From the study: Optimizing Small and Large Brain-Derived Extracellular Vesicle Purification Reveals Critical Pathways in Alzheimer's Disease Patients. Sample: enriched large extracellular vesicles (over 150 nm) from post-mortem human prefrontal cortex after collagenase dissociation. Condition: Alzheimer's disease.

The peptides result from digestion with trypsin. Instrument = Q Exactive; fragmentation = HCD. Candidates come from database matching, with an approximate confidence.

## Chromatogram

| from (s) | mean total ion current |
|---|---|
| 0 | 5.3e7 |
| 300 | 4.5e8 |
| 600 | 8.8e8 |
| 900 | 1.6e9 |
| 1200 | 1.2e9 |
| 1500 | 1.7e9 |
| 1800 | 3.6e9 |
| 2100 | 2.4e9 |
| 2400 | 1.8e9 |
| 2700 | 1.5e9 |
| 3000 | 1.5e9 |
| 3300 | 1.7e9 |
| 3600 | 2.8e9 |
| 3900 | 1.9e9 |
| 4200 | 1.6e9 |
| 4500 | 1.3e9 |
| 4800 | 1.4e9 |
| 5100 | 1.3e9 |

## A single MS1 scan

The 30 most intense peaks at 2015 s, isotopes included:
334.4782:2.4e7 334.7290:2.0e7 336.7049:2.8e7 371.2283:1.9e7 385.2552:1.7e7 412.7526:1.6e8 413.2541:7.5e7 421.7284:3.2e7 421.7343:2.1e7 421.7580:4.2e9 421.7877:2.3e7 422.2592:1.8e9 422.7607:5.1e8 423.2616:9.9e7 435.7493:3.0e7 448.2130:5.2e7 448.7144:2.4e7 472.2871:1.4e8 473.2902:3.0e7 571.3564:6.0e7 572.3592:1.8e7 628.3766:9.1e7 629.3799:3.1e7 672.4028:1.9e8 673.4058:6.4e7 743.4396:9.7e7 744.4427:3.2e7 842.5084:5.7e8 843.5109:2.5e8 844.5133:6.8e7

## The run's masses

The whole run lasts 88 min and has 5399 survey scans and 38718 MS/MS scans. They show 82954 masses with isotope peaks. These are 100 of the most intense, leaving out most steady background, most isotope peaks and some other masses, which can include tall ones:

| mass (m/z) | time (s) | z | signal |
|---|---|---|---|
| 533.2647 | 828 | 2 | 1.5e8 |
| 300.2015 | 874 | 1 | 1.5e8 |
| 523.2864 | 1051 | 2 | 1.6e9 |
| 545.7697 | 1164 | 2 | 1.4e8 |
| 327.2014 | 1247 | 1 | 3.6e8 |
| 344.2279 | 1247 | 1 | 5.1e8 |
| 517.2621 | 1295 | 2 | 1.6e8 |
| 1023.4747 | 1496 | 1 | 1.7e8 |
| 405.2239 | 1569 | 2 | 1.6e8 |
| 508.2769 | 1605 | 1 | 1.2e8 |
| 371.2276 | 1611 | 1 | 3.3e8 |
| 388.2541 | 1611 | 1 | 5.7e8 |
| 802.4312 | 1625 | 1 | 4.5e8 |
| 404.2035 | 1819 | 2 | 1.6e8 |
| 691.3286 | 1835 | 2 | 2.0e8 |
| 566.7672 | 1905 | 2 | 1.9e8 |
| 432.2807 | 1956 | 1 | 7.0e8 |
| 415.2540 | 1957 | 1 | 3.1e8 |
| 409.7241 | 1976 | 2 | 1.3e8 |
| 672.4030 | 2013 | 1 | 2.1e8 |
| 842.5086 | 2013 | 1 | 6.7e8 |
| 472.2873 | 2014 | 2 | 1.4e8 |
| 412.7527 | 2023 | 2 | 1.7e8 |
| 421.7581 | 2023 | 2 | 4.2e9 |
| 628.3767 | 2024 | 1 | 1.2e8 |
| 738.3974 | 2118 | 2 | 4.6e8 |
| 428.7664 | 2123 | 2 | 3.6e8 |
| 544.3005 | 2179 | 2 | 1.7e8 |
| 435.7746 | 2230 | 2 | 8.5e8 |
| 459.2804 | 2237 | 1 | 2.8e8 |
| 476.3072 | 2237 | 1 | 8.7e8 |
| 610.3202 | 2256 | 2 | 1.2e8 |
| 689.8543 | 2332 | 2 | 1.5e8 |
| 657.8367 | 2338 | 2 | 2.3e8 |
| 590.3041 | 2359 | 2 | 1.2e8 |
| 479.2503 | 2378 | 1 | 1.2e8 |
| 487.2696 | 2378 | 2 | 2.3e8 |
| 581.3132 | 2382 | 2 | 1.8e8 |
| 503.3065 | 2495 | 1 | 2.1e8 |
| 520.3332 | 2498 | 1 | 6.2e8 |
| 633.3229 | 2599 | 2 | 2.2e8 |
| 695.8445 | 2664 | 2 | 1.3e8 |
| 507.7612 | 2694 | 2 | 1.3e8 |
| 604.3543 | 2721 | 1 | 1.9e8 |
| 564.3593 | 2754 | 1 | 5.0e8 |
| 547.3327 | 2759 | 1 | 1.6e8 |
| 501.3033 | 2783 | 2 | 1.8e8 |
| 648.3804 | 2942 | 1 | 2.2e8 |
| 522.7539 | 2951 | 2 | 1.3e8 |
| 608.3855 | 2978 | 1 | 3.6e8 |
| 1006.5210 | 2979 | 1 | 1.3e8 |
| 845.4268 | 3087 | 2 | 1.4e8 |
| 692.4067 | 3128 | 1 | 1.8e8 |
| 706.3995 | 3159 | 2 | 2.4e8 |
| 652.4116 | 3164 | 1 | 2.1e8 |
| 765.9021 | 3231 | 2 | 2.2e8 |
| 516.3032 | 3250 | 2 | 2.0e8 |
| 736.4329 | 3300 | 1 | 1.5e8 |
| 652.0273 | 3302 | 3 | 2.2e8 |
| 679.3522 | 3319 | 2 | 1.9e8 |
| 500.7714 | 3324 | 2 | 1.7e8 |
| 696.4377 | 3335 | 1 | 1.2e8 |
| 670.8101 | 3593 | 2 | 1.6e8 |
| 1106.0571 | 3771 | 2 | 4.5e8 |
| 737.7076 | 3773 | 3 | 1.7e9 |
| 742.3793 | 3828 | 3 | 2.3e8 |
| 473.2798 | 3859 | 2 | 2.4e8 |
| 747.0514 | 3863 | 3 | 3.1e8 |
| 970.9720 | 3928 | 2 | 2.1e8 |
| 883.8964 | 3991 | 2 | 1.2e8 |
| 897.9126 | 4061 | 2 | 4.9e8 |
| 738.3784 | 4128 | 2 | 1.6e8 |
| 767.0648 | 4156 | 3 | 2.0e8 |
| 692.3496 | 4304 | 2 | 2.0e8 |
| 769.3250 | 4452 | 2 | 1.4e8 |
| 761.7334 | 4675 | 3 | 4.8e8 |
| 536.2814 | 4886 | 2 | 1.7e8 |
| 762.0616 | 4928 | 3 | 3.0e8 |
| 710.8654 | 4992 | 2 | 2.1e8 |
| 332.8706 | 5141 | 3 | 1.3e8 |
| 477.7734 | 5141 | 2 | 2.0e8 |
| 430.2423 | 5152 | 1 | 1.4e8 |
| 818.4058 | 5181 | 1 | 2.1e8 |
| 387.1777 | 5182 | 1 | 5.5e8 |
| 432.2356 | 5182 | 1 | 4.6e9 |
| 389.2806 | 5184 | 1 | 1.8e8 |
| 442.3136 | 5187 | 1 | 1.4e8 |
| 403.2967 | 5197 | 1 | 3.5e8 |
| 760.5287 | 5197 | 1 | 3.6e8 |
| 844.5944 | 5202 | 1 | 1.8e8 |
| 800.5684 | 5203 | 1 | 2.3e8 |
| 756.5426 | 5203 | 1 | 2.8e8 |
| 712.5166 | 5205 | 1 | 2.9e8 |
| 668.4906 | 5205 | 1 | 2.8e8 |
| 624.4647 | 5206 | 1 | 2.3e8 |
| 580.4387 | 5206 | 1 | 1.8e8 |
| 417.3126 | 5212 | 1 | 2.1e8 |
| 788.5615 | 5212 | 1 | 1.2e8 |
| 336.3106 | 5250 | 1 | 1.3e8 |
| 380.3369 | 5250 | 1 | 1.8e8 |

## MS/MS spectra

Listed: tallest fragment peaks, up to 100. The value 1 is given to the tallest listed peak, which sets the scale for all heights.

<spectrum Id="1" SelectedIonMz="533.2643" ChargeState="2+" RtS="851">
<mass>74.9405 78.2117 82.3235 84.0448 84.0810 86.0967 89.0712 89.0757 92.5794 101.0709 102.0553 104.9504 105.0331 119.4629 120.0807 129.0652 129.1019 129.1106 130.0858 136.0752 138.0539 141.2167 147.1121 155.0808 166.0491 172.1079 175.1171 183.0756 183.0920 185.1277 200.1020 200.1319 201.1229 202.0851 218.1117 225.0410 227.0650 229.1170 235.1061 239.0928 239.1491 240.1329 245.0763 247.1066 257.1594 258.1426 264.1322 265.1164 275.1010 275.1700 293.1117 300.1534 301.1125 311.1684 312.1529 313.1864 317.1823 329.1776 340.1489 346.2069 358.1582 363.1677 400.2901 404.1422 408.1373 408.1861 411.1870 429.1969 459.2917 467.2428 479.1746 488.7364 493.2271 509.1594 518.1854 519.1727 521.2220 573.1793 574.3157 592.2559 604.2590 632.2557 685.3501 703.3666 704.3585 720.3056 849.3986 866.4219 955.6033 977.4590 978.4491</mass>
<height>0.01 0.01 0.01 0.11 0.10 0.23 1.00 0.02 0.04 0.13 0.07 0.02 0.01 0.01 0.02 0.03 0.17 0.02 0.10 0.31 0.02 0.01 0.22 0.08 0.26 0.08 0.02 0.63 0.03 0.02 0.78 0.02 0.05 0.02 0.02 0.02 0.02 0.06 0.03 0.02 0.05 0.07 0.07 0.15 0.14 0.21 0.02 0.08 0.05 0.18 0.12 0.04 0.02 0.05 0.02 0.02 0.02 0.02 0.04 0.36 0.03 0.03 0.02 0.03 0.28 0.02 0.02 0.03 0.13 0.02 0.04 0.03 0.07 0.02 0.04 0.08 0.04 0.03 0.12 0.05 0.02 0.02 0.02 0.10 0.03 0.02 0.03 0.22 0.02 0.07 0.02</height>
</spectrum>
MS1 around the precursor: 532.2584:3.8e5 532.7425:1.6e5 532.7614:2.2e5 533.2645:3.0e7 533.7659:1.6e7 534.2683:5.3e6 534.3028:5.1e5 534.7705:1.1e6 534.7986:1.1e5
Identified fragments: y1 +K = 147.1121; y2 +Q = 275.1700; y3 +A = 346.2069; y4 +I = 459.2917; y5 +D = 574.3157; y7 +YE = 866.4219; b2 +AQ = 200.1020; b3 +Y = 363.1677; y1-H2O = 129.1019; y1-NH3 = 130.0858; y2-H2O = 257.1594; y2-NH3 = 258.1426; y3-NH3 = 329.1776; y6-H2O = 685.3501; y7-NH3 = 849.3986; y8-NH3 = 977.4590; y8-H2O²⁺ = 488.7364; b2-NH3 = 183.0756; a2 = 172.1079; internal IA = 185.1277; internal DI-CO = 201.1229; internal ED-H2O = 227.0650; internal DI = 229.1170; internal ED = 245.0763; internal YE-CO = 265.1164; internal YE-H2O = 275.1010; internal YE = 293.1117; internal DIA = 300.1534; internal IAQ = 313.1864; internal EDI-H2O = 340.1489; internal EDI = 358.1582; internal YED = 408.1373; internal EDIA = 429.1969; internal YEDI = 521.2220; E-H2O immonium = 84.0448; K-NH3 immonium = 84.0810; L/I immonium = 86.0967; Q immonium = 101.0709; E immonium = 102.0553; Y immonium = 136.0752
Assignment: AQYEDIAQK
Posterior probability: 99%
Could also be: nothing close

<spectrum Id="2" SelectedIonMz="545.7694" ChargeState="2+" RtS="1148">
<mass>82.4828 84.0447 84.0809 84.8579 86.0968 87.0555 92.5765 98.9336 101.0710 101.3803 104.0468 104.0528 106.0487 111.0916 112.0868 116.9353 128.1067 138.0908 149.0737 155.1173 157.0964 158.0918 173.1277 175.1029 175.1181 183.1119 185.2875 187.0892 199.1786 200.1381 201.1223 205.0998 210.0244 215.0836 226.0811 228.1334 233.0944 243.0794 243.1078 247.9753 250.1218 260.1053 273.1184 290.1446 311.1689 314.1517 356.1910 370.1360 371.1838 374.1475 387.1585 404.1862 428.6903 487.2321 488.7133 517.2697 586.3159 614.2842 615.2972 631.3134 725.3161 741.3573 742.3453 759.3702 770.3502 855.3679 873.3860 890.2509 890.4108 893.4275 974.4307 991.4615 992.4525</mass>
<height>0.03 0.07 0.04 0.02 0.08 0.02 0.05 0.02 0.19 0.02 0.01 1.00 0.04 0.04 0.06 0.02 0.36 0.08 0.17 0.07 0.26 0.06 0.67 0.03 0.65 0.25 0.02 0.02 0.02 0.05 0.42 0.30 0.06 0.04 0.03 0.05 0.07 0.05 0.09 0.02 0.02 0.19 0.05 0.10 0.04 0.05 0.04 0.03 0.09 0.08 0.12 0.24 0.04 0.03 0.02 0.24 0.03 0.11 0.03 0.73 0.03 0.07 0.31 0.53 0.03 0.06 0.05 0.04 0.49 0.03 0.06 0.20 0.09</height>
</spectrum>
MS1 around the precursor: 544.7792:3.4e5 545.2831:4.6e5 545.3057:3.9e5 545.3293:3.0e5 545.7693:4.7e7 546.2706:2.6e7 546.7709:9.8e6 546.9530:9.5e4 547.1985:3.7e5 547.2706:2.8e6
Identified fragments: y1 +R = 175.1181; y2 +D = 290.1446; y3 +N = 404.1862; y4 +L = 517.2697; y5 +N = 631.3134; y6 +Q = 759.3702; y7 +M = 890.4108; y8 +T = 991.4615; b2 +VT = 201.1223; y1-NH3 = 158.0918; y2-NH3 = 273.1184; y3-NH3 = 387.1585; y5-NH3 = 614.2842; y6-H2O = 741.3573; y6-NH3 = 742.3453; y6-H2O²⁺ = 371.1838; y7-NH3 = 873.3860; y8-NH3 = 974.4307; y8-H2O²⁺ = 487.2321; b2-H2O = 183.1119; b3-H2O = 314.1517; a2 = 173.1277; internal NL-CO = 200.1381; internal TM-CO = 205.0998; internal TM-H2O = 215.0836; internal NL = 228.1334; internal TM = 233.0944; internal QN = 243.1078; internal MQ = 260.1053; internal QNL = 356.1910; internal MQN = 374.1475; Q-NH3 immonium = 84.0447; L/I immonium = 86.0968; N immonium = 87.0555; Q immonium = 101.0710; M immonium = 104.0528; R-NH3 immonium = 112.0868
Assignment: VTMQNLNDR
Posterior probability: 99%
Could also be: nothing close

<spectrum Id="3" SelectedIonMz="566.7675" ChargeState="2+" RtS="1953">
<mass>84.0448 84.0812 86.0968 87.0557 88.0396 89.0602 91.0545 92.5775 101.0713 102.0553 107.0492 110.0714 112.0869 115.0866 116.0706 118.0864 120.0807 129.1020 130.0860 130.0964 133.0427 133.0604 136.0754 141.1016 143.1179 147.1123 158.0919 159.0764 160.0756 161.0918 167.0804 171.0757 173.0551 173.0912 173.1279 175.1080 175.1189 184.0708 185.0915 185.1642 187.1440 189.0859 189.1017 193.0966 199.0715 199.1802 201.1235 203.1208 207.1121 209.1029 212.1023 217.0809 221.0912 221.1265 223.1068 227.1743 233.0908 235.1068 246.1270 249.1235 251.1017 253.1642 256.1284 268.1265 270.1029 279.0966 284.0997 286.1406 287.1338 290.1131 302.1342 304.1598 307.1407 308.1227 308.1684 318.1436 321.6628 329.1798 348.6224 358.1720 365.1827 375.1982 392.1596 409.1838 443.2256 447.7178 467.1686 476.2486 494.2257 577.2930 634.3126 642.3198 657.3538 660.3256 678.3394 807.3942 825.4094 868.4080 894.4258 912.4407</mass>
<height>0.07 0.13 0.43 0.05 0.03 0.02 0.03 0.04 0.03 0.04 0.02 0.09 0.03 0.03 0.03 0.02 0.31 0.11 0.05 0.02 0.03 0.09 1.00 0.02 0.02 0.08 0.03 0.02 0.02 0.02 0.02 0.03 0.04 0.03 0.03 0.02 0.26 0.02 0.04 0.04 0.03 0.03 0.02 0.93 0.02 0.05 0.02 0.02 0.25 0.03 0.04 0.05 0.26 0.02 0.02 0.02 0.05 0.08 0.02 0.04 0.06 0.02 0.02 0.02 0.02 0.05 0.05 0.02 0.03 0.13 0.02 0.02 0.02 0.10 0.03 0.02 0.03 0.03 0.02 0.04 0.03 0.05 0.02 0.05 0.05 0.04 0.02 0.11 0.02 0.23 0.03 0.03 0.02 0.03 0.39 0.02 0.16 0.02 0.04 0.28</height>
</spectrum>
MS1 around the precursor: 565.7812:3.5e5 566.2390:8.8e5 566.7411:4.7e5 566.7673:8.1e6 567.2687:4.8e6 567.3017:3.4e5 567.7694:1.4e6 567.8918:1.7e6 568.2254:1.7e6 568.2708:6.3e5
Identified fragments: y1 +R = 175.1189; y2 +E = 304.1598; y3 +A = 375.1982; y4 +T = 476.2486; y5 +T = 577.2930; y6 +T = 678.3394; y7 +F = 825.4094; y8 +S = 912.4407; b2 +GY = 221.0912; b3 +S = 308.1227; y1-NH3 = 158.0919; y2-NH3 = 287.1338; y3-NH3 = 358.1720; y6-H2O = 660.3256; y7-H2O = 807.3942; y8-H2O = 894.4258; y8-H2O²⁺ = 447.7178; b3-H2O = 290.1131; a2 = 193.0966; internal TA = 173.0912; internal SF-CO = 207.1121; internal FT-CO = 221.1265; internal YS-CO = 223.1068; internal YS-H2O = 233.0908; internal SF = 235.1068; internal FT = 249.1235; internal YS = 251.1017; internal TAE = 302.1342; E-H2O immonium = 84.0448; E immonium = 102.0553; R-NH3 immonium = 112.0869; F immonium = 120.0807; Y immonium = 136.0754
Assignment: GYSFTTTAER
Posterior probability: 99%
Could also be: nothing close

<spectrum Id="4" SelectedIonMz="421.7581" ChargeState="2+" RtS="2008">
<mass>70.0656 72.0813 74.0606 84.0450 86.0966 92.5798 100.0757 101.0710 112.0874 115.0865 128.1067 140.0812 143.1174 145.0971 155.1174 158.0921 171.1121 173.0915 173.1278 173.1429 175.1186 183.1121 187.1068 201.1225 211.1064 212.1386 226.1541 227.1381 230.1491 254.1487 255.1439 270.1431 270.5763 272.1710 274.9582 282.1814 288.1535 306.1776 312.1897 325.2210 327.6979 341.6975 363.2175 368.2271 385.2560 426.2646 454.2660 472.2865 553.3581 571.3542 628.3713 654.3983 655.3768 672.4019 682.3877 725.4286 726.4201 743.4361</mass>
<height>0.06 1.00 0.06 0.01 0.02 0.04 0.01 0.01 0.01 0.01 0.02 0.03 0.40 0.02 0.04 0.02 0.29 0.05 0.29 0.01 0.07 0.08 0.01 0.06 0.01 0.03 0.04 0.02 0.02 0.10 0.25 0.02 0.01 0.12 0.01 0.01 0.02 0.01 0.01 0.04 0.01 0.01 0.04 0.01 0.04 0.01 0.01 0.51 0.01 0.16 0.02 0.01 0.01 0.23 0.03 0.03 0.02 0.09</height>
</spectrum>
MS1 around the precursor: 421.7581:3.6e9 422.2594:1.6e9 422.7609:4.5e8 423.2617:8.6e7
Identified fragments: y1 +R = 175.1186; y2 +P = 272.1710; y3 +L = 385.2560; y4 +S = 472.2865; y6 +TV = 672.4019; y7 +A = 743.4361; b2 +VA = 171.1121; y1-NH3 = 158.0921; y2-NH3 = 255.1439; y3-NH3 = 368.2271; y6-NH3 = 655.3768; y6-H2O²⁺ = 327.6979; y7-H2O = 725.4286; y7-H2O²⁺ = 363.2175; b3-H2O = 254.1487; a2 = 143.1174; internal AT-CO = 145.0971; internal AT = 173.0915; internal TV-CO = 173.1278; internal TV-H2O = 183.1121; internal VS = 187.1068; internal TV = 201.1225; internal TVS-H2O = 270.1431; internal TVS = 288.1535; P immonium = 70.0656; V immonium = 72.0813; T immonium = 74.0606; L/I immonium = 86.0966; R-NH3 immonium = 112.0874
Assignment: VATVSLPR
Posterior probability: 99%
Could also be: nothing close

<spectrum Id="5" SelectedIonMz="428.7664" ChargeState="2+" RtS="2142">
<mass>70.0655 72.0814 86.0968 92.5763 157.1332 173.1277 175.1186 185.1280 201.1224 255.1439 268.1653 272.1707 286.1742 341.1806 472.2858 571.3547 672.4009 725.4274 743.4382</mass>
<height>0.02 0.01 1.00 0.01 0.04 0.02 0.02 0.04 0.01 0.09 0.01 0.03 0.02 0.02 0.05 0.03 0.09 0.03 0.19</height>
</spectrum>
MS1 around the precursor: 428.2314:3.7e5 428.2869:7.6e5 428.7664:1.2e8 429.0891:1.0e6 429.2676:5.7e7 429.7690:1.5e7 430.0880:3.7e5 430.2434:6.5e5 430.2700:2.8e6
Identified fragments: y1 +R = 175.1186; y2 +P = 272.1707; b2 +VT = 201.1224; b5 +IAS = 472.2858; y2-NH3 = 255.1439; a2 = 173.1277; internal IA-CO = 157.1332; internal IA = 185.1280; internal TIA-H2O = 268.1653; internal TIA = 286.1742; P immonium = 70.0655; V immonium = 72.0814; L/I immonium = 86.0968
Assignment: VTIASLPR
Posterior probability: 95%
Could also be: nothing close

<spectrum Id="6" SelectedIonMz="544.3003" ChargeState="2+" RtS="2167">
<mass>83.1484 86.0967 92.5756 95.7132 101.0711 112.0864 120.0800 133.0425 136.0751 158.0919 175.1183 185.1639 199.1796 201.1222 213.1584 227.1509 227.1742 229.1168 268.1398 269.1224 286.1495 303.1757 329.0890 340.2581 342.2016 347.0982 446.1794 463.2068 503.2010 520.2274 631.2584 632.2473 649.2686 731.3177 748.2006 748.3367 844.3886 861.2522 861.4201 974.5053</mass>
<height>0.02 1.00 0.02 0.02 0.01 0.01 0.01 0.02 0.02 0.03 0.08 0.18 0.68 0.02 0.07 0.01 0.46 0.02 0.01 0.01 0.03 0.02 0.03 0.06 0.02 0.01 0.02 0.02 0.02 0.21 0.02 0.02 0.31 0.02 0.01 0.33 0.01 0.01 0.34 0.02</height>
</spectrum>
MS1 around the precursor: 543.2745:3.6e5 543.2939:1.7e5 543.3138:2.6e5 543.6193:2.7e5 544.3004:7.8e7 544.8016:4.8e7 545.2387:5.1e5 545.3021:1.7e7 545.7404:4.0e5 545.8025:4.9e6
Identified fragments: y1 +R = 175.1183; y2 +Q = 303.1757; y3 +C[Carbamidomethyl] = 463.2068; y4 +G = 520.2274; y5 +E = 649.2686; y6 +V = 748.3367; y7 +I = 861.4201; y8 +I = 974.5053; b2 +LI = 227.1742; b3 +I = 340.2581; y1-NH3 = 158.0919; y2-NH3 = 286.1495; y3-NH3 = 446.1794; y4-NH3 = 503.2010; y5-H2O = 631.2584; y5-NH3 = 632.2473; y6-NH3 = 731.3177; y7-NH3 = 844.3886; a2 = 199.1796; internal IV-CO = 185.1639; internal VE-CO = 201.1222; internal IV = 213.1584; internal VE = 229.1168; internal EGC[Carbamidomethyl]-H2O = 329.0890; internal IVE = 342.2016; internal EGC[Carbamidomethyl] = 347.0982; L/I immonium = 86.0967; Q immonium = 101.0711; R-NH3 immonium = 112.0864; C(cam) immonium = 133.0425
Assignment: LIIVEGC[Carbamidomethyl]QR
Posterior probability: 99%
Could also be: nothing close

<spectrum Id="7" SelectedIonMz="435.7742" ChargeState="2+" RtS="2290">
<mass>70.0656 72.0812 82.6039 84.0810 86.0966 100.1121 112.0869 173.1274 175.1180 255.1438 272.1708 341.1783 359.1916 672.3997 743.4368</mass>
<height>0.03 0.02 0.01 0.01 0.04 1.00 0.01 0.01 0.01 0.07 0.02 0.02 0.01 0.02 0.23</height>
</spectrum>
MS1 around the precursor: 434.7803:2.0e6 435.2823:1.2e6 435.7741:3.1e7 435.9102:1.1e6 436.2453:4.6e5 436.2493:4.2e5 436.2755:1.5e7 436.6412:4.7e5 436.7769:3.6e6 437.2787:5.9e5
Identified fragments: a2 = 173.1274; P immonium = 70.0656; V immonium = 72.0812; K-NH3 immonium = 84.0810
Assignment: TVVPKAQK
Posterior probability: 60%
Could also be: nothing close

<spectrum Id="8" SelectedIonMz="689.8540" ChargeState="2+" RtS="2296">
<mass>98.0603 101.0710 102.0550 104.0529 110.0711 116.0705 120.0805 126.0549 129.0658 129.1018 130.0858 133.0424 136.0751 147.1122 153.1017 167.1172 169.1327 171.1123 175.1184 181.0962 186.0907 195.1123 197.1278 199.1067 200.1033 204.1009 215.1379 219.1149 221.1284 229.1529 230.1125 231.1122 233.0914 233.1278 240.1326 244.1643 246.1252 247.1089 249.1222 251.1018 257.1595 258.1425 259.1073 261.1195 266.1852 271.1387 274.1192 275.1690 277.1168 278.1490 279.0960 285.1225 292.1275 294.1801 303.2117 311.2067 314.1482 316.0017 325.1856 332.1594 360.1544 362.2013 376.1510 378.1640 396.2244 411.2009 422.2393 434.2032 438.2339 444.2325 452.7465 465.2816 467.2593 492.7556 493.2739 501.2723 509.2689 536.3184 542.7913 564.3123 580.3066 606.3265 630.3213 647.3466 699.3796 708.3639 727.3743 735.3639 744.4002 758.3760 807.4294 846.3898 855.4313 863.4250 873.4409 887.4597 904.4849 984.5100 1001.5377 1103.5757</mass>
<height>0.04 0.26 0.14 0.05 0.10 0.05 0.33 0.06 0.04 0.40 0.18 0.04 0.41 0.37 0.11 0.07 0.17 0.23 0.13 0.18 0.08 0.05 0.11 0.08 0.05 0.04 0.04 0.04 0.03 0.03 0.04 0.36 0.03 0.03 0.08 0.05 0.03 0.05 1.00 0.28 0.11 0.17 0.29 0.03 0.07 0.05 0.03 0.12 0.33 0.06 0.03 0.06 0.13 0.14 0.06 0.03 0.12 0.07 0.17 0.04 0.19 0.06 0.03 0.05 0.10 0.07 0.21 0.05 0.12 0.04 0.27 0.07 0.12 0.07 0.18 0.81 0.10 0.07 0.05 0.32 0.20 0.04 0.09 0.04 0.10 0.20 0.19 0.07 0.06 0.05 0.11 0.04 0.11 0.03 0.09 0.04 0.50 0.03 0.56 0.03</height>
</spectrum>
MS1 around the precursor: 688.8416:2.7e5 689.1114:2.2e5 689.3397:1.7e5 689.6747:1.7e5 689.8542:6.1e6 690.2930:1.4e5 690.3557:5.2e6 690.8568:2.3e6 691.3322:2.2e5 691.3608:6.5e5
Identified fragments: y1 +K = 147.1122; y2 +Q = 275.1690; y3 +Y = 438.2339; y4 +A = 509.2689; y5 +A = 580.3066; y6 +Q = 708.3639; y7 +V = 807.4294; y8 +P = 904.4849; y8²⁺ = 452.7465; y9 +P = 1001.5377; y9²⁺ = 501.2723; b2 +EF = 277.1168; b3 +T = 378.1640; y1-H2O = 129.1018; y1-NH3 = 130.0858; y2-H2O = 257.1595; y2-NH3 = 258.1425; y8-NH3 = 887.4597; y8-NH3²⁺ = 444.2325; y9-NH3 = 984.5100; y9-NH3²⁺ = 492.7556; y10-H2O²⁺ = 542.7913; b2-H2O = 259.1073; b3-H2O = 360.1544; a1 = 102.0550; a2 = 249.1222; internal PP-CO = 167.1172; internal PV-CO = 169.1327; internal TP-CO = 171.1123; internal TP-H2O = 181.0962; internal PP = 195.1123; internal PV = 197.1278; internal TP = 199.1067; internal QA = 200.1033; internal QAA = 271.1387; internal YQ = 292.1275; internal PPV = 294.1801; internal PVQ = 325.1856; internal PVQA = 396.2244; internal PPVQ = 422.2393; internal QAAY = 434.2032; internal PVQAA = 467.2593; internal PPVQA = 493.2739; internal PPVQAA = 564.3123; internal PVQAAY = 630.3213; Q immonium = 101.0710; F immonium = 120.0805; Y immonium = 136.0751
Assignment: EFTPPVQAAYQK
Posterior probability: 99%
Could also be: nothing close

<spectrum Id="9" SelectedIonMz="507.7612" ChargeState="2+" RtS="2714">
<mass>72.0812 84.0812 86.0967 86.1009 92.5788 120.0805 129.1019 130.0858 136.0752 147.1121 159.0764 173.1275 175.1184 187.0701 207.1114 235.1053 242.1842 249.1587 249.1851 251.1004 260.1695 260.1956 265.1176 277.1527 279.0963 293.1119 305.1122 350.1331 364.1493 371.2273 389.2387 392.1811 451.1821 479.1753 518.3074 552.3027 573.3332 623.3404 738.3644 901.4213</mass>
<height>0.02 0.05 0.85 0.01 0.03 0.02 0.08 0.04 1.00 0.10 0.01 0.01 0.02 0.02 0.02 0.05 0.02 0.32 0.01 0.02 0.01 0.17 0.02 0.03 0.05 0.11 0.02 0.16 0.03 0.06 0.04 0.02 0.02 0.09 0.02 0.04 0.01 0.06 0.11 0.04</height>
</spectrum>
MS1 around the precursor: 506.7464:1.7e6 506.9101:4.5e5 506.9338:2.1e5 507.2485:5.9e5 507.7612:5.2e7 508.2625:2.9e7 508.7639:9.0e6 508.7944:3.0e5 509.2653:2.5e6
Identified fragments: y1 +K = 147.1121; y2 +L = 260.1956; y3 +E = 389.2387; y4 +Y = 552.3027; y5 +A = 623.3404; y6 +D = 738.3644; y7 +Y = 901.4213; b2 +LY = 277.1527; b3 +D = 392.1811; y1-H2O = 129.1019; y1-NH3 = 130.0858; y2-H2O = 242.1842; y3-H2O = 371.2273; a2 = 249.1587; internal DA-CO = 159.0764; internal DA = 187.0701; internal AY-CO = 207.1114; internal AY = 235.1053; internal YD-CO = 251.1004; internal YE-CO = 265.1176; internal YD = 279.0963; internal YE = 293.1119; internal YDA = 350.1331; internal AYE = 364.1493; internal DAYE = 479.1753; K-NH3 immonium = 84.0812; L/I immonium = 86.0967; Y immonium = 136.0752
Assignment: LYDAYELK
Posterior probability: 99%
Could also be: nothing close

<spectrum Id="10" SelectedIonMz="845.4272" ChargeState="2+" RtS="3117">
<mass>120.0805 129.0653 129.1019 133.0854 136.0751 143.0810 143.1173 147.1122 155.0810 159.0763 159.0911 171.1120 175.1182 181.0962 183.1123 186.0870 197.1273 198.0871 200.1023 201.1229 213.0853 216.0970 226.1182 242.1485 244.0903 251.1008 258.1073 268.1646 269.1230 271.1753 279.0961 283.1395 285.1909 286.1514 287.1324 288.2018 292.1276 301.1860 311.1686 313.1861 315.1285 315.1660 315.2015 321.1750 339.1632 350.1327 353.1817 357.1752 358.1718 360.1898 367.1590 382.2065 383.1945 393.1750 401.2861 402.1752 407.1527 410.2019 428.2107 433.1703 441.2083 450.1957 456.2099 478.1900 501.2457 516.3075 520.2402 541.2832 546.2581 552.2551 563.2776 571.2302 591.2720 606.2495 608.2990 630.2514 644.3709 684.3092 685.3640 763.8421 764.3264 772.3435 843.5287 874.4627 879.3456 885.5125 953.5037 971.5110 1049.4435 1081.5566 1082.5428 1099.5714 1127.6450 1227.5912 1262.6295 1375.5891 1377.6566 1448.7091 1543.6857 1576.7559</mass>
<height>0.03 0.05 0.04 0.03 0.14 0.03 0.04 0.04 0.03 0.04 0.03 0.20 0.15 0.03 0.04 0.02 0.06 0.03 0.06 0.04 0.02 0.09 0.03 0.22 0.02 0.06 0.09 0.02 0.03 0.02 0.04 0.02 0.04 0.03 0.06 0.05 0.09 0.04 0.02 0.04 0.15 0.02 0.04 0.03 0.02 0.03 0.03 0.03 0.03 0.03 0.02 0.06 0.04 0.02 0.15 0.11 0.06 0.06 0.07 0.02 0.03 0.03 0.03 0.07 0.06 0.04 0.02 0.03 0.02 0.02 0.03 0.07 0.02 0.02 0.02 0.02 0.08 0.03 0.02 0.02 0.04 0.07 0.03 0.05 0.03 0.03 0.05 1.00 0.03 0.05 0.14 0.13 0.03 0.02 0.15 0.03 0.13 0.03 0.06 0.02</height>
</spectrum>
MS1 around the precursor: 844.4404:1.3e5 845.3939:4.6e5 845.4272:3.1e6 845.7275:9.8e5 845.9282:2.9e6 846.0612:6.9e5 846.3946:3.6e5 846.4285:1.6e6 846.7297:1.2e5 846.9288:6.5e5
Identified fragments: y1 +R = 175.1182; y2 +L = 288.2018; y3 +I = 401.2861; y4 +D = 516.3075; y5 +Q = 644.3709; y7 +TE = 874.4627; y8 +P = 971.5110; y9 +Q = 1099.5714; y10 +Y = 1262.6295; y11 +D = 1377.6566; y12 +A = 1448.7091; y14 +GA = 1576.7559; b2 +IG = 171.1120; b3 +A = 242.1485; b4 +A = 313.1861; b5 +D = 428.2107; b6 +Y = 591.2720; y2-NH3 = 271.1753; y8-H2O = 953.5037; y9-H2O = 1081.5566; y9-NH3 = 1082.5428; y9-H2O²⁺ = 541.2832; b5-H2O = 410.2019; a2 = 143.1173; a4 = 285.1909; a6 = 563.2776; internal GA = 129.0653; internal AA = 143.0810; internal GAA = 200.1023; internal QD-CO = 216.0970; internal QP = 226.1182; internal QD = 244.0903; internal DY-CO = 251.1008; internal EQ = 258.1073; internal DY = 279.0961; internal YQ = 292.1276; internal GAAD = 315.1285; internal ADY = 350.1327; internal QDI = 357.1752; internal DYQ = 407.1527; internal QPTE = 456.2099; internal ADYQ = 478.1900; internal PTEQD = 571.2302; Y immonium = 136.0751
Assignment: IGAADYQPTEQDILR
Posterior probability: 99%
Could also be: nothing close

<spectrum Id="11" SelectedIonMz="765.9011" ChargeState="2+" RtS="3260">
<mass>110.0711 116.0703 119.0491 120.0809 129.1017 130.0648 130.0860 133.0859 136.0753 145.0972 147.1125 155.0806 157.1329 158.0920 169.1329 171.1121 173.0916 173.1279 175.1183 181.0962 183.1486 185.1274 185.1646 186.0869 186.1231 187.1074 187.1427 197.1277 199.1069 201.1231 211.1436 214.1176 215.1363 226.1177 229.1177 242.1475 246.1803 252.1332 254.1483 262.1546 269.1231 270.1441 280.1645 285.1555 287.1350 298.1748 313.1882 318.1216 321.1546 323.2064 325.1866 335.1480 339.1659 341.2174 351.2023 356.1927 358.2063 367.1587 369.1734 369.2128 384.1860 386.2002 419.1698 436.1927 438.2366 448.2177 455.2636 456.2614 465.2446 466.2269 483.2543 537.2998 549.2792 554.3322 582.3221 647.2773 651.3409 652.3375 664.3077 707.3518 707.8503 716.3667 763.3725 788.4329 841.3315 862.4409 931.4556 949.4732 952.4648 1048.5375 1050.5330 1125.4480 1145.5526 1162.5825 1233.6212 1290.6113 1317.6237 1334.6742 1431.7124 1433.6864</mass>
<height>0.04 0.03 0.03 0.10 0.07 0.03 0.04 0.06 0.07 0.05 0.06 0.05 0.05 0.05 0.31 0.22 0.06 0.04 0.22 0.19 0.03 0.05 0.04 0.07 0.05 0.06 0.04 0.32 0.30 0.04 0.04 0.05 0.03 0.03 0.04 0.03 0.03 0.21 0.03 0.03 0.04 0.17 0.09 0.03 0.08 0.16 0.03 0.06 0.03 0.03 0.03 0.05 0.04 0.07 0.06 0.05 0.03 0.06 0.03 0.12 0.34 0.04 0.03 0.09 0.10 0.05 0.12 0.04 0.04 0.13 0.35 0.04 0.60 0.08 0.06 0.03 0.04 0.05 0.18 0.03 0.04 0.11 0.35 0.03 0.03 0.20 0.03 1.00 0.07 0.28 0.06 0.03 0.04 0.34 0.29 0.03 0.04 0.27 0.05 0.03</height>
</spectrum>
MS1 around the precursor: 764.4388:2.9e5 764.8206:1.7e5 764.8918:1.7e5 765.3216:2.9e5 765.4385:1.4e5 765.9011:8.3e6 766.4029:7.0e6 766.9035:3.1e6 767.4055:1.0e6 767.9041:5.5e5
Identified fragments: y1 +R = 175.1183; y2 +C[Carbamidomethyl] = 335.1480; y3 +T = 436.1927; y4 +L = 549.2792; y5 +D = 664.3077; y6 +V = 763.3725; y7 +V = 862.4409; y8 +S = 949.4732; y9 +V = 1048.5375; y10 +N = 1162.5825; y11 +A = 1233.6212; y12 +T = 1334.6742; y13 +P = 1431.7124; y13²⁺ = 716.3667; b2 +VP = 197.1277; b3 +T = 298.1748; b4 +A = 369.2128; b5 +N = 483.2543; b6 +V = 582.3221; y1-NH3 = 158.0920; y2-NH3 = 318.1216; y3-NH3 = 419.1698; y5-NH3 = 647.2773; y8-H2O = 931.4556; y10-NH3 = 1145.5526; y13-H2O²⁺ = 707.3518; y13-NH3²⁺ = 707.8503; b3-H2O = 280.1645; b4-H2O = 351.2023; b5-H2O = 465.2446; b5-NH3 = 466.2269; b7-H2O = 651.3409; a2 = 169.1329; a4 = 341.2174; internal TA-CO = 145.0972; internal TA-H2O = 155.0806; internal PT-CO = 171.1121; internal TA = 173.0916; internal PT-H2O = 181.0962; internal AN = 186.0869; internal NV-CO = 186.1231; internal VS = 187.1074; internal LT-CO = 187.1427; internal PT = 199.1069; internal DL-CO = 201.1231; internal NV = 214.1176; internal LT = 215.1363; internal DL = 229.1177; internal PTA-H2O = 252.1332; internal TAN-H2O = 269.1231; internal PTA = 270.1441; internal ANV = 285.1555; internal TAN = 287.1350; internal PTAN = 384.1860; internal TANV = 386.2002
Assignment: VPTANVSVVDLTC[Carbamidomethyl]R
Posterior probability: 99%
Could also be: nothing close

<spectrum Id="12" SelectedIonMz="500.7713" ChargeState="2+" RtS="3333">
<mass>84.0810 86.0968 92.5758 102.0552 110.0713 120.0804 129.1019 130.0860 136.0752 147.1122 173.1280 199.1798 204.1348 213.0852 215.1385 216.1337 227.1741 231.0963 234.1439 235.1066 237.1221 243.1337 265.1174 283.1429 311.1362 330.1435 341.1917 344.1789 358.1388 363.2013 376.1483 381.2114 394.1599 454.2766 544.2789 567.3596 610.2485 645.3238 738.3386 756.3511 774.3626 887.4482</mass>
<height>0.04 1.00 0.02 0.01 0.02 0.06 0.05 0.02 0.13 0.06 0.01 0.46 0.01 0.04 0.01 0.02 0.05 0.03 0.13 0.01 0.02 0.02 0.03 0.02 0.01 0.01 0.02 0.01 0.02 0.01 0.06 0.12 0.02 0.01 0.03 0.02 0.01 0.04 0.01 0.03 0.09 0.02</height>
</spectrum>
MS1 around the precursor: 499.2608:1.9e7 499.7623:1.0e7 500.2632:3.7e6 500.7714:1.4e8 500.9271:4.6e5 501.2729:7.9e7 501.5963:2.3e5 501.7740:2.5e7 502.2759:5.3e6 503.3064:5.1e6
Identified fragments: y1 +K = 147.1122; y2 +S = 234.1439; y3 +F = 381.2114; y4 +Y = 544.2789; y5 +T = 645.3238; y6 +E = 774.3626; y7 +I = 887.4482; b2 +LI = 227.1741; y1-H2O = 129.1019; y1-NH3 = 130.0860; y2-H2O = 216.1337; y3-H2O = 363.2013; y6-H2O = 756.3511; a2 = 199.1798; internal ET-H2O = 213.0852; internal IE-CO = 215.1385; internal ET = 231.0963; internal FS = 235.1066; internal TY-CO = 237.1221; internal IE = 243.1337; internal TY = 265.1174; internal YF-CO = 283.1429; internal YF = 311.1362; internal IET = 344.1789; internal ETY-H2O = 376.1483; internal ETY = 394.1599; K-NH3 immonium = 84.0810; L/I immonium = 86.0968; E immonium = 102.0552; F immonium = 120.0804; Y immonium = 136.0752
Assignment: LIETYFSK
Posterior probability: 99%
Could also be: nothing close

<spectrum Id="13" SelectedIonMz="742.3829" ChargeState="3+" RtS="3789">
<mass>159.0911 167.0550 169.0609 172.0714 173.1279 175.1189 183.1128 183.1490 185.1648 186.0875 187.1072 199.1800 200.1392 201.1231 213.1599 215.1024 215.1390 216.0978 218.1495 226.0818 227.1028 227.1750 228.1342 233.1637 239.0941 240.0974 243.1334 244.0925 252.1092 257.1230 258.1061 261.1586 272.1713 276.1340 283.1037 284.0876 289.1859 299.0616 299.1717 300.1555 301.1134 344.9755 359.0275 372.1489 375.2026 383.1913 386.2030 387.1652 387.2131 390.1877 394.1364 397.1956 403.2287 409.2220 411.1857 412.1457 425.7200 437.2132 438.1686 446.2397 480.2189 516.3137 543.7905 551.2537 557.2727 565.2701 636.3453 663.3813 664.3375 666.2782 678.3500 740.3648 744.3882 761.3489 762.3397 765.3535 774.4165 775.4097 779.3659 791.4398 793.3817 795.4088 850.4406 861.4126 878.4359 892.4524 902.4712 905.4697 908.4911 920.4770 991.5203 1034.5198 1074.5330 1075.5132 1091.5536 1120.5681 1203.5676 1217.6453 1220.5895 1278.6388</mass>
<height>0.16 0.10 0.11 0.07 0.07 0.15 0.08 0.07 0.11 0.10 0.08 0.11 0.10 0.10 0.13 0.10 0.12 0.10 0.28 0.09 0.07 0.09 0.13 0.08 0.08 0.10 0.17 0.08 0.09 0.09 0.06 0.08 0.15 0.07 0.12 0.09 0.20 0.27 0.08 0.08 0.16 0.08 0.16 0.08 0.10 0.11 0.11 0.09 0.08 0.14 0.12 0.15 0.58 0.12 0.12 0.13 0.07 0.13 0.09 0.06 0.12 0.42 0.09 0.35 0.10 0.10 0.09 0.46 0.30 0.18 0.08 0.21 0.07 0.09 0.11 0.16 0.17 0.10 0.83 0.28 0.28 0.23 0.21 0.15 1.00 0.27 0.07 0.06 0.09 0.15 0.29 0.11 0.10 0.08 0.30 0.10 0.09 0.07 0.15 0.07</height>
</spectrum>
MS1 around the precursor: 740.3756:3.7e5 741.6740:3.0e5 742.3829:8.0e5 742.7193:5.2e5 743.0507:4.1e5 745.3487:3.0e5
Identified fragments: y2 +AK = 218.1495; y3 +A = 289.1859; y4 +N = 403.2287; y5 +I = 516.3137; y6 +F = 663.3813; y7 +Q = 791.4398; y8 +E = 920.4770; y9 +N = 1034.5198; y10 +G = 1091.5536; y11 +E = 1220.5895; b3 +LGE = 300.1555; b4 +H = 437.2132; b5 +N = 551.2537; b5²⁺ = 276.1340; b6 +I = 664.3375; b7 +E = 793.3817; b7²⁺ = 397.1956; b8 +V = 892.4524; y2-H2O = 200.1392; y2-NH3 = 201.1231; y4-NH3 = 386.2030; y7-NH3 = 774.4165; y8-H2O = 902.4712; y11-NH3 = 1203.5676; a4 = 409.2220; a6 = 636.3453; internal NAA = 257.1230; internal EGN-H2O = 283.1037; internal INA = 299.1717; internal EGN = 301.1134; internal NEQ = 372.1489; internal FIN = 375.2026; internal FINA = 446.2397
Assignment: LGEHNIEVLEGNEQFINAAK
Posterior probability: 90%
Could also be: nothing close

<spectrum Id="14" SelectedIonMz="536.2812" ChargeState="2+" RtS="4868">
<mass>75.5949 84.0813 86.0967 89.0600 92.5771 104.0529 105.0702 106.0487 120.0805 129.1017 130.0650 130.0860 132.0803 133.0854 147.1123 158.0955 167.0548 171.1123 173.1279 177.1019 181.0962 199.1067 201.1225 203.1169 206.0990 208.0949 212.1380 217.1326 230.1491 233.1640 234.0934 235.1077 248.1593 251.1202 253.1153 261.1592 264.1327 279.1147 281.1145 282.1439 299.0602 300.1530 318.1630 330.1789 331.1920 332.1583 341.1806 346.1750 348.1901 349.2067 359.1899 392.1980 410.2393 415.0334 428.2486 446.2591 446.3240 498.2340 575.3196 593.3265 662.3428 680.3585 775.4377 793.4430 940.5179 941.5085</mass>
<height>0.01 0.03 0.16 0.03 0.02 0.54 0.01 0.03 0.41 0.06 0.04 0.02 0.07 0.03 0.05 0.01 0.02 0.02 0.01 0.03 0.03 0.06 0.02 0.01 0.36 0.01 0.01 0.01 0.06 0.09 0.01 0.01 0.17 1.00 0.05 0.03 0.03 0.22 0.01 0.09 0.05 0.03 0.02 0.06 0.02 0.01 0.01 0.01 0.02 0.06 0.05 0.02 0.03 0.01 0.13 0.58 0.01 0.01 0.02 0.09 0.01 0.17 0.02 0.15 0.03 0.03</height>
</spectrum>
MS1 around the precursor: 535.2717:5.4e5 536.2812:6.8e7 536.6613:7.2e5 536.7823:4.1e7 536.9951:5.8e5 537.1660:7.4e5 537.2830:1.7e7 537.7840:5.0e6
Identified fragments: y1 +K = 147.1123; y2 +T = 248.1593; y3 +T = 349.2067; y4 +P = 446.2591; y5 +F = 593.3265; y6 +S = 680.3585; y7 +L = 793.4430; y8 +F = 940.5179; b2 +MF = 279.1147; b3 +L = 392.1980; y1-H2O = 129.1017; y1-NH3 = 130.0860; y2-H2O = 230.1491; y3-H2O = 331.1920; y4-H2O = 428.2486; y5-H2O = 575.3196; y6-H2O = 662.3428; y7-H2O = 775.4377; a2 = 251.1202; internal PT-CO = 171.1123; internal LS-CO = 173.1279; internal PT-H2O = 181.0962; internal PT = 199.1067; internal LS = 201.1225; internal FL-CO = 233.1640; internal SF = 235.1077; internal FL = 261.1592; internal PTT-H2O = 282.1439; internal PTT = 300.1530; internal FLS-H2O = 330.1789; internal SFP = 332.1583; internal FPT = 346.1750; internal FLS = 348.1901; K-NH3 immonium = 84.0813; L/I immonium = 86.0967; M immonium = 104.0529; F immonium = 120.0805
Assignment: MFLSFPTTK
Posterior probability: 99%
Could also be: nothing close

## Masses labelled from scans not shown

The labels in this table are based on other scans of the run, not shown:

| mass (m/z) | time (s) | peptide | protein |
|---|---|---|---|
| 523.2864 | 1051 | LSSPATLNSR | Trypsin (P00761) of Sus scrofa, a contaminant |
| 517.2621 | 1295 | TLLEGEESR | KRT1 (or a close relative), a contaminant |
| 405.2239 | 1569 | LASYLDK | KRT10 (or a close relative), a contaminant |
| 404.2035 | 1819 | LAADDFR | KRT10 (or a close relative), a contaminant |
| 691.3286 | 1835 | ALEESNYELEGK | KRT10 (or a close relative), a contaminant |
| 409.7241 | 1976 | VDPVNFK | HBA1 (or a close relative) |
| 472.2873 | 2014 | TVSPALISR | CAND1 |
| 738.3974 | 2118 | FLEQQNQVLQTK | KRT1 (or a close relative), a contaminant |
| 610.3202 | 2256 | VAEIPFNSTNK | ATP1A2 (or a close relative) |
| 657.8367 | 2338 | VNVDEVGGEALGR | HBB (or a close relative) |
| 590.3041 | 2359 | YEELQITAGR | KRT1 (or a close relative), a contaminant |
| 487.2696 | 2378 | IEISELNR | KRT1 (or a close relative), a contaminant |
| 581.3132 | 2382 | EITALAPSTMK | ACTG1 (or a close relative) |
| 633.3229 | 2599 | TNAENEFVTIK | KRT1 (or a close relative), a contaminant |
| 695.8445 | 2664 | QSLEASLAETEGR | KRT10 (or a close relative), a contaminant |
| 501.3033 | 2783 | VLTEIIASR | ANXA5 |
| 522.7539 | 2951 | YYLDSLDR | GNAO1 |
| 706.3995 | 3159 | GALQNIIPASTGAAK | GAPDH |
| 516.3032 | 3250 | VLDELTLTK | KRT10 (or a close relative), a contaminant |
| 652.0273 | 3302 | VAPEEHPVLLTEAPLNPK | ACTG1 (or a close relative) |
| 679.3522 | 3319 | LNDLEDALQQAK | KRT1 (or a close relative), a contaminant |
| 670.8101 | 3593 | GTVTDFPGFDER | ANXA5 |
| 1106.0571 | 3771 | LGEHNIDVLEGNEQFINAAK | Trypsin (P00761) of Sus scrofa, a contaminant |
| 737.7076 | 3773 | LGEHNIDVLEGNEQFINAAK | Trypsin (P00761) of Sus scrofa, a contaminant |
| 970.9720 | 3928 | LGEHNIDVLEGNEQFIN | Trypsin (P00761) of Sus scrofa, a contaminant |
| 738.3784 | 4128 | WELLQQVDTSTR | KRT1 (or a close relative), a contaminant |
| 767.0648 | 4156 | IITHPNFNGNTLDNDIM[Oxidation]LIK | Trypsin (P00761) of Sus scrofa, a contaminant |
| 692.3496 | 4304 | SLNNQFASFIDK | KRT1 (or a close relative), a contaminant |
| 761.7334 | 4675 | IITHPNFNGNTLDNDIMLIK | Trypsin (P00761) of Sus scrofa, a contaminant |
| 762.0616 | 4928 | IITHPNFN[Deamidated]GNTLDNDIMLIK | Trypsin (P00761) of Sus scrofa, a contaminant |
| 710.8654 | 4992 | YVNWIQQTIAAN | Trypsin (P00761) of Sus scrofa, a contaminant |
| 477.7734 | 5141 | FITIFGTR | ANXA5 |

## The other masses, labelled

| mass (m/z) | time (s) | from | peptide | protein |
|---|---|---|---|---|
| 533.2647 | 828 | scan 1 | AQYEDIAQK | KRT1 (or a close relative), a contaminant |
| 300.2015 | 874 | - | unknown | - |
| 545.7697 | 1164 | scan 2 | VTMQNLNDR | KRT10 (or a close relative), a contaminant |
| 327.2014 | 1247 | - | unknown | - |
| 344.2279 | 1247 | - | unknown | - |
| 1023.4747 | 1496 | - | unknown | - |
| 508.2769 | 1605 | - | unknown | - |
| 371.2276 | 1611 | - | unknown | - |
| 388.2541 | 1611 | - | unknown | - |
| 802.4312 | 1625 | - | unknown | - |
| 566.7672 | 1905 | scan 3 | GYSFTTTAER | ACTG1 (or a close relative) |
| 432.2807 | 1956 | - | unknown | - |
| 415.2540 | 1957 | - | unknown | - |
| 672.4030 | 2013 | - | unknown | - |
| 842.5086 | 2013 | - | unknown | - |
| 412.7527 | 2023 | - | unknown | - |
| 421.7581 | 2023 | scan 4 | VATVSLPR | Trypsin (P00761) of Sus scrofa, a contaminant |
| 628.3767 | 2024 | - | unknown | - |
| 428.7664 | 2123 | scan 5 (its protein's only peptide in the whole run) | VTIASLPR | IRAG2 (rests on one peptide) |
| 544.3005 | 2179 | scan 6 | LIIVEGC[Carbamidomethyl]QR | ATP1A2 (or a close relative) |
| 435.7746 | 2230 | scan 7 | TVVPKAQK (uncertain) | EPB41, if the peptide is right |
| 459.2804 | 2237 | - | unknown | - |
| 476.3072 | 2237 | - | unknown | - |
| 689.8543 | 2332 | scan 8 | EFTPPVQAAYQK | HBB (or a close relative) |
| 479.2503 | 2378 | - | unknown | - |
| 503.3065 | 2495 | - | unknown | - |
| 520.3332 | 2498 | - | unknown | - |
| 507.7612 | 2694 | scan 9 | LYDAYELK | ANXA5 |
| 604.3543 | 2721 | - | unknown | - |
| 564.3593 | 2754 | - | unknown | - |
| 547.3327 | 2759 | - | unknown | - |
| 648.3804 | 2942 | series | likely a PEG-type polymer or detergent, in a series with steps of C2H4O | - |
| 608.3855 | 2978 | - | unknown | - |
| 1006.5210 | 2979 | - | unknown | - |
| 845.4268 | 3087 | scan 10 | IGAADYQPTEQDILR | GNAO1 |
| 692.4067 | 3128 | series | likely a PEG-type polymer or detergent, in a series with steps of C2H4O | - |
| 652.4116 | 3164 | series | likely a PEG-type polymer or detergent, in a series with steps of C2H4O | - |
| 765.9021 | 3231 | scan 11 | VPTANVSVVDLTC[Carbamidomethyl]R | GAPDH |
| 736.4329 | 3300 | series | likely a PEG-type polymer or detergent, in a series with steps of C2H4O | - |
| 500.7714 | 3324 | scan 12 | LIETYFSK | PLP1 |
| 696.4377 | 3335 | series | likely a PEG-type polymer or detergent, in a series with steps of C2H4O | - |
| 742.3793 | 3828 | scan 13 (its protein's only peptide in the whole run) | LGEHNIEVLEGNEQFINAAK | PRSS1 (or a close relative) (rests on one peptide) |
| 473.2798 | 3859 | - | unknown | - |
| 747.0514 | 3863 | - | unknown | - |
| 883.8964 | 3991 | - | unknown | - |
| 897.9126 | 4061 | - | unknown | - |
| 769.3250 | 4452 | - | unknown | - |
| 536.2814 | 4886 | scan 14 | MFLSFPTTK | HBA1 (or a close relative) |
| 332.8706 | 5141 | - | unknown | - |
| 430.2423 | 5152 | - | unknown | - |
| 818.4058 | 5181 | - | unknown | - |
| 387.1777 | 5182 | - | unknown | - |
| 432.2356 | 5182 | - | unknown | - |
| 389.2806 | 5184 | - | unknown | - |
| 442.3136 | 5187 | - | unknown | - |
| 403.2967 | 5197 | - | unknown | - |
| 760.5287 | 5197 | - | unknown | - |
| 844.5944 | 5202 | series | likely a PEG-type polymer or detergent, in a series with steps of C2H4O | - |
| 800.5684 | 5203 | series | likely a PEG-type polymer or detergent, in a series with steps of C2H4O | - |
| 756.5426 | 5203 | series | likely a PEG-type polymer or detergent, in a series with steps of C2H4O | - |
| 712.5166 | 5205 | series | likely a PEG-type polymer or detergent, in a series with steps of C2H4O | - |
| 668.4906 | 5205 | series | likely a PEG-type polymer or detergent, in a series with steps of C2H4O | - |
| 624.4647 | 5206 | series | likely a PEG-type polymer or detergent, in a series with steps of C2H4O | - |
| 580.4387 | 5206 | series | likely a PEG-type polymer or detergent, in a series with steps of C2H4O | - |
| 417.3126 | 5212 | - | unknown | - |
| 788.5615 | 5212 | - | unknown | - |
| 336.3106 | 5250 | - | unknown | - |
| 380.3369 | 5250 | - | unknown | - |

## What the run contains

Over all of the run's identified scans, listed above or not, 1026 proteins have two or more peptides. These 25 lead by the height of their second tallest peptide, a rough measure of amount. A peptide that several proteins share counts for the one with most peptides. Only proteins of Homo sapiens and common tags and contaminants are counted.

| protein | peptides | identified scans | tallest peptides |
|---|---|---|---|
| Trypsin (P00761, Sus scrofa), a common contaminant | 30 | 413 | 4.2e9 1.7e9 1.6e9 |
| Keratin, type II cytoskeletal 1 (KRT1, P04264), a common contaminant | 49 | 246 | 4.6e8 2.3e8 2.2e8 |
| Glyceraldehyde-3-phosphate dehydrogenase (GAPDH, P04406) | 21 | 129 | 2.4e8 2.2e8 1.2e8 |
| Keratin, type I cytoskeletal 10 (KRT10, P13645), a common contaminant | 40 | 238 | 2.0e8 2.0e8 1.6e8 |
| Actin, cytoplasmic 2 (ACTG1, P63261) | 32 | 190 | 2.2e8 1.9e8 1.8e8 |
| Hemoglobin subunit beta (HBB, P68871) | 18 | 116 | 2.3e8 1.9e8 1.5e8 |
| Annexin A5 (ANXA5, P08758) | 30 | 102 | 2.0e8 1.8e8 1.6e8 |
| Hemoglobin subunit alpha (HBA1, P69905) | 10 | 55 | 1.7e8 1.6e8 1.3e8 |
| Guanine nucleotide-binding protein G(o) subunit alpha (GNAO1, P09471) | 23 | 133 | 2.8e8 1.4e8 1.3e8 |
| Sodium/potassium-transporting ATPase subunit alpha-2 (ATP1A2, P50993) | 58 | 319 | 1.7e8 1.2e8 1.1e8 |
| Myelin proteolipid protein (PLP1, P60201) | 8 | 39 | 1.7e8 1.0e8 9.0e7 |
| L-lactate dehydrogenase B chain (LDHB, P07195) | 17 | 93 | 1.1e8 9.5e7 8.4e7 |
| Annexin A2 (ANXA2, P07355) | 26 | 123 | 1.0e8 8.3e7 6.9e7 |
| Pyruvate kinase PKM (PKM, P14618) | 36 | 132 | 8.0e7 7.8e7 6.9e7 |
| Dihydropyrimidinase-related protein 2 (DPYSL2, Q16555) | 28 | 134 | 7.4e7 7.2e7 6.8e7 |
| 14-3-3 protein epsilon (YWHAE, P62258) | 16 | 49 | 9.3e7 6.8e7 2.6e7 |
| Keratin, type II cytoskeletal 2 epidermal (KRT2, P35908), a common contaminant | 33 | 102 | 7.3e7 6.2e7 5.9e7 |
| Guanine nucleotide-binding protein G(I)/G(S)/G(T) subunit beta-1 (GNB1, P62873) | 18 | 69 | 8.9e7 6.0e7 5.7e7 |
| Malate dehydrogenase, cytoplasmic (MDH1, P40925) | 16 | 57 | 5.8e7 5.7e7 5.7e7 |
| Neuronal membrane glycoprotein M6-a (GPM6A, P51674) | 11 | 43 | 7.4e7 5.7e7 5.3e7 |
| Keratin, type I cytoskeletal 9 (KRT9, P35527), a common contaminant | 35 | 120 | 7.9e7 5.5e7 4.9e7 |
| Sodium/potassium-transporting ATPase subunit beta-1 (ATP1B1, P05026) | 11 | 41 | 6.9e7 5.4e7 3.4e7 |
| Tubulin alpha-1B chain (TUBA1B, P68363) (or a close relative) | 23 | 84 | 5.1e7 5.0e7 4.0e7 |
| Band 3 anion transport protein (SLC4A1, P02730) | 29 | 122 | 5.0e7 4.8e7 4.8e7 |
| Fructose-bisphosphate aldolase A (ALDOA, P04075) | 30 | 85 | 7.2e7 4.7e7 4.1e7 |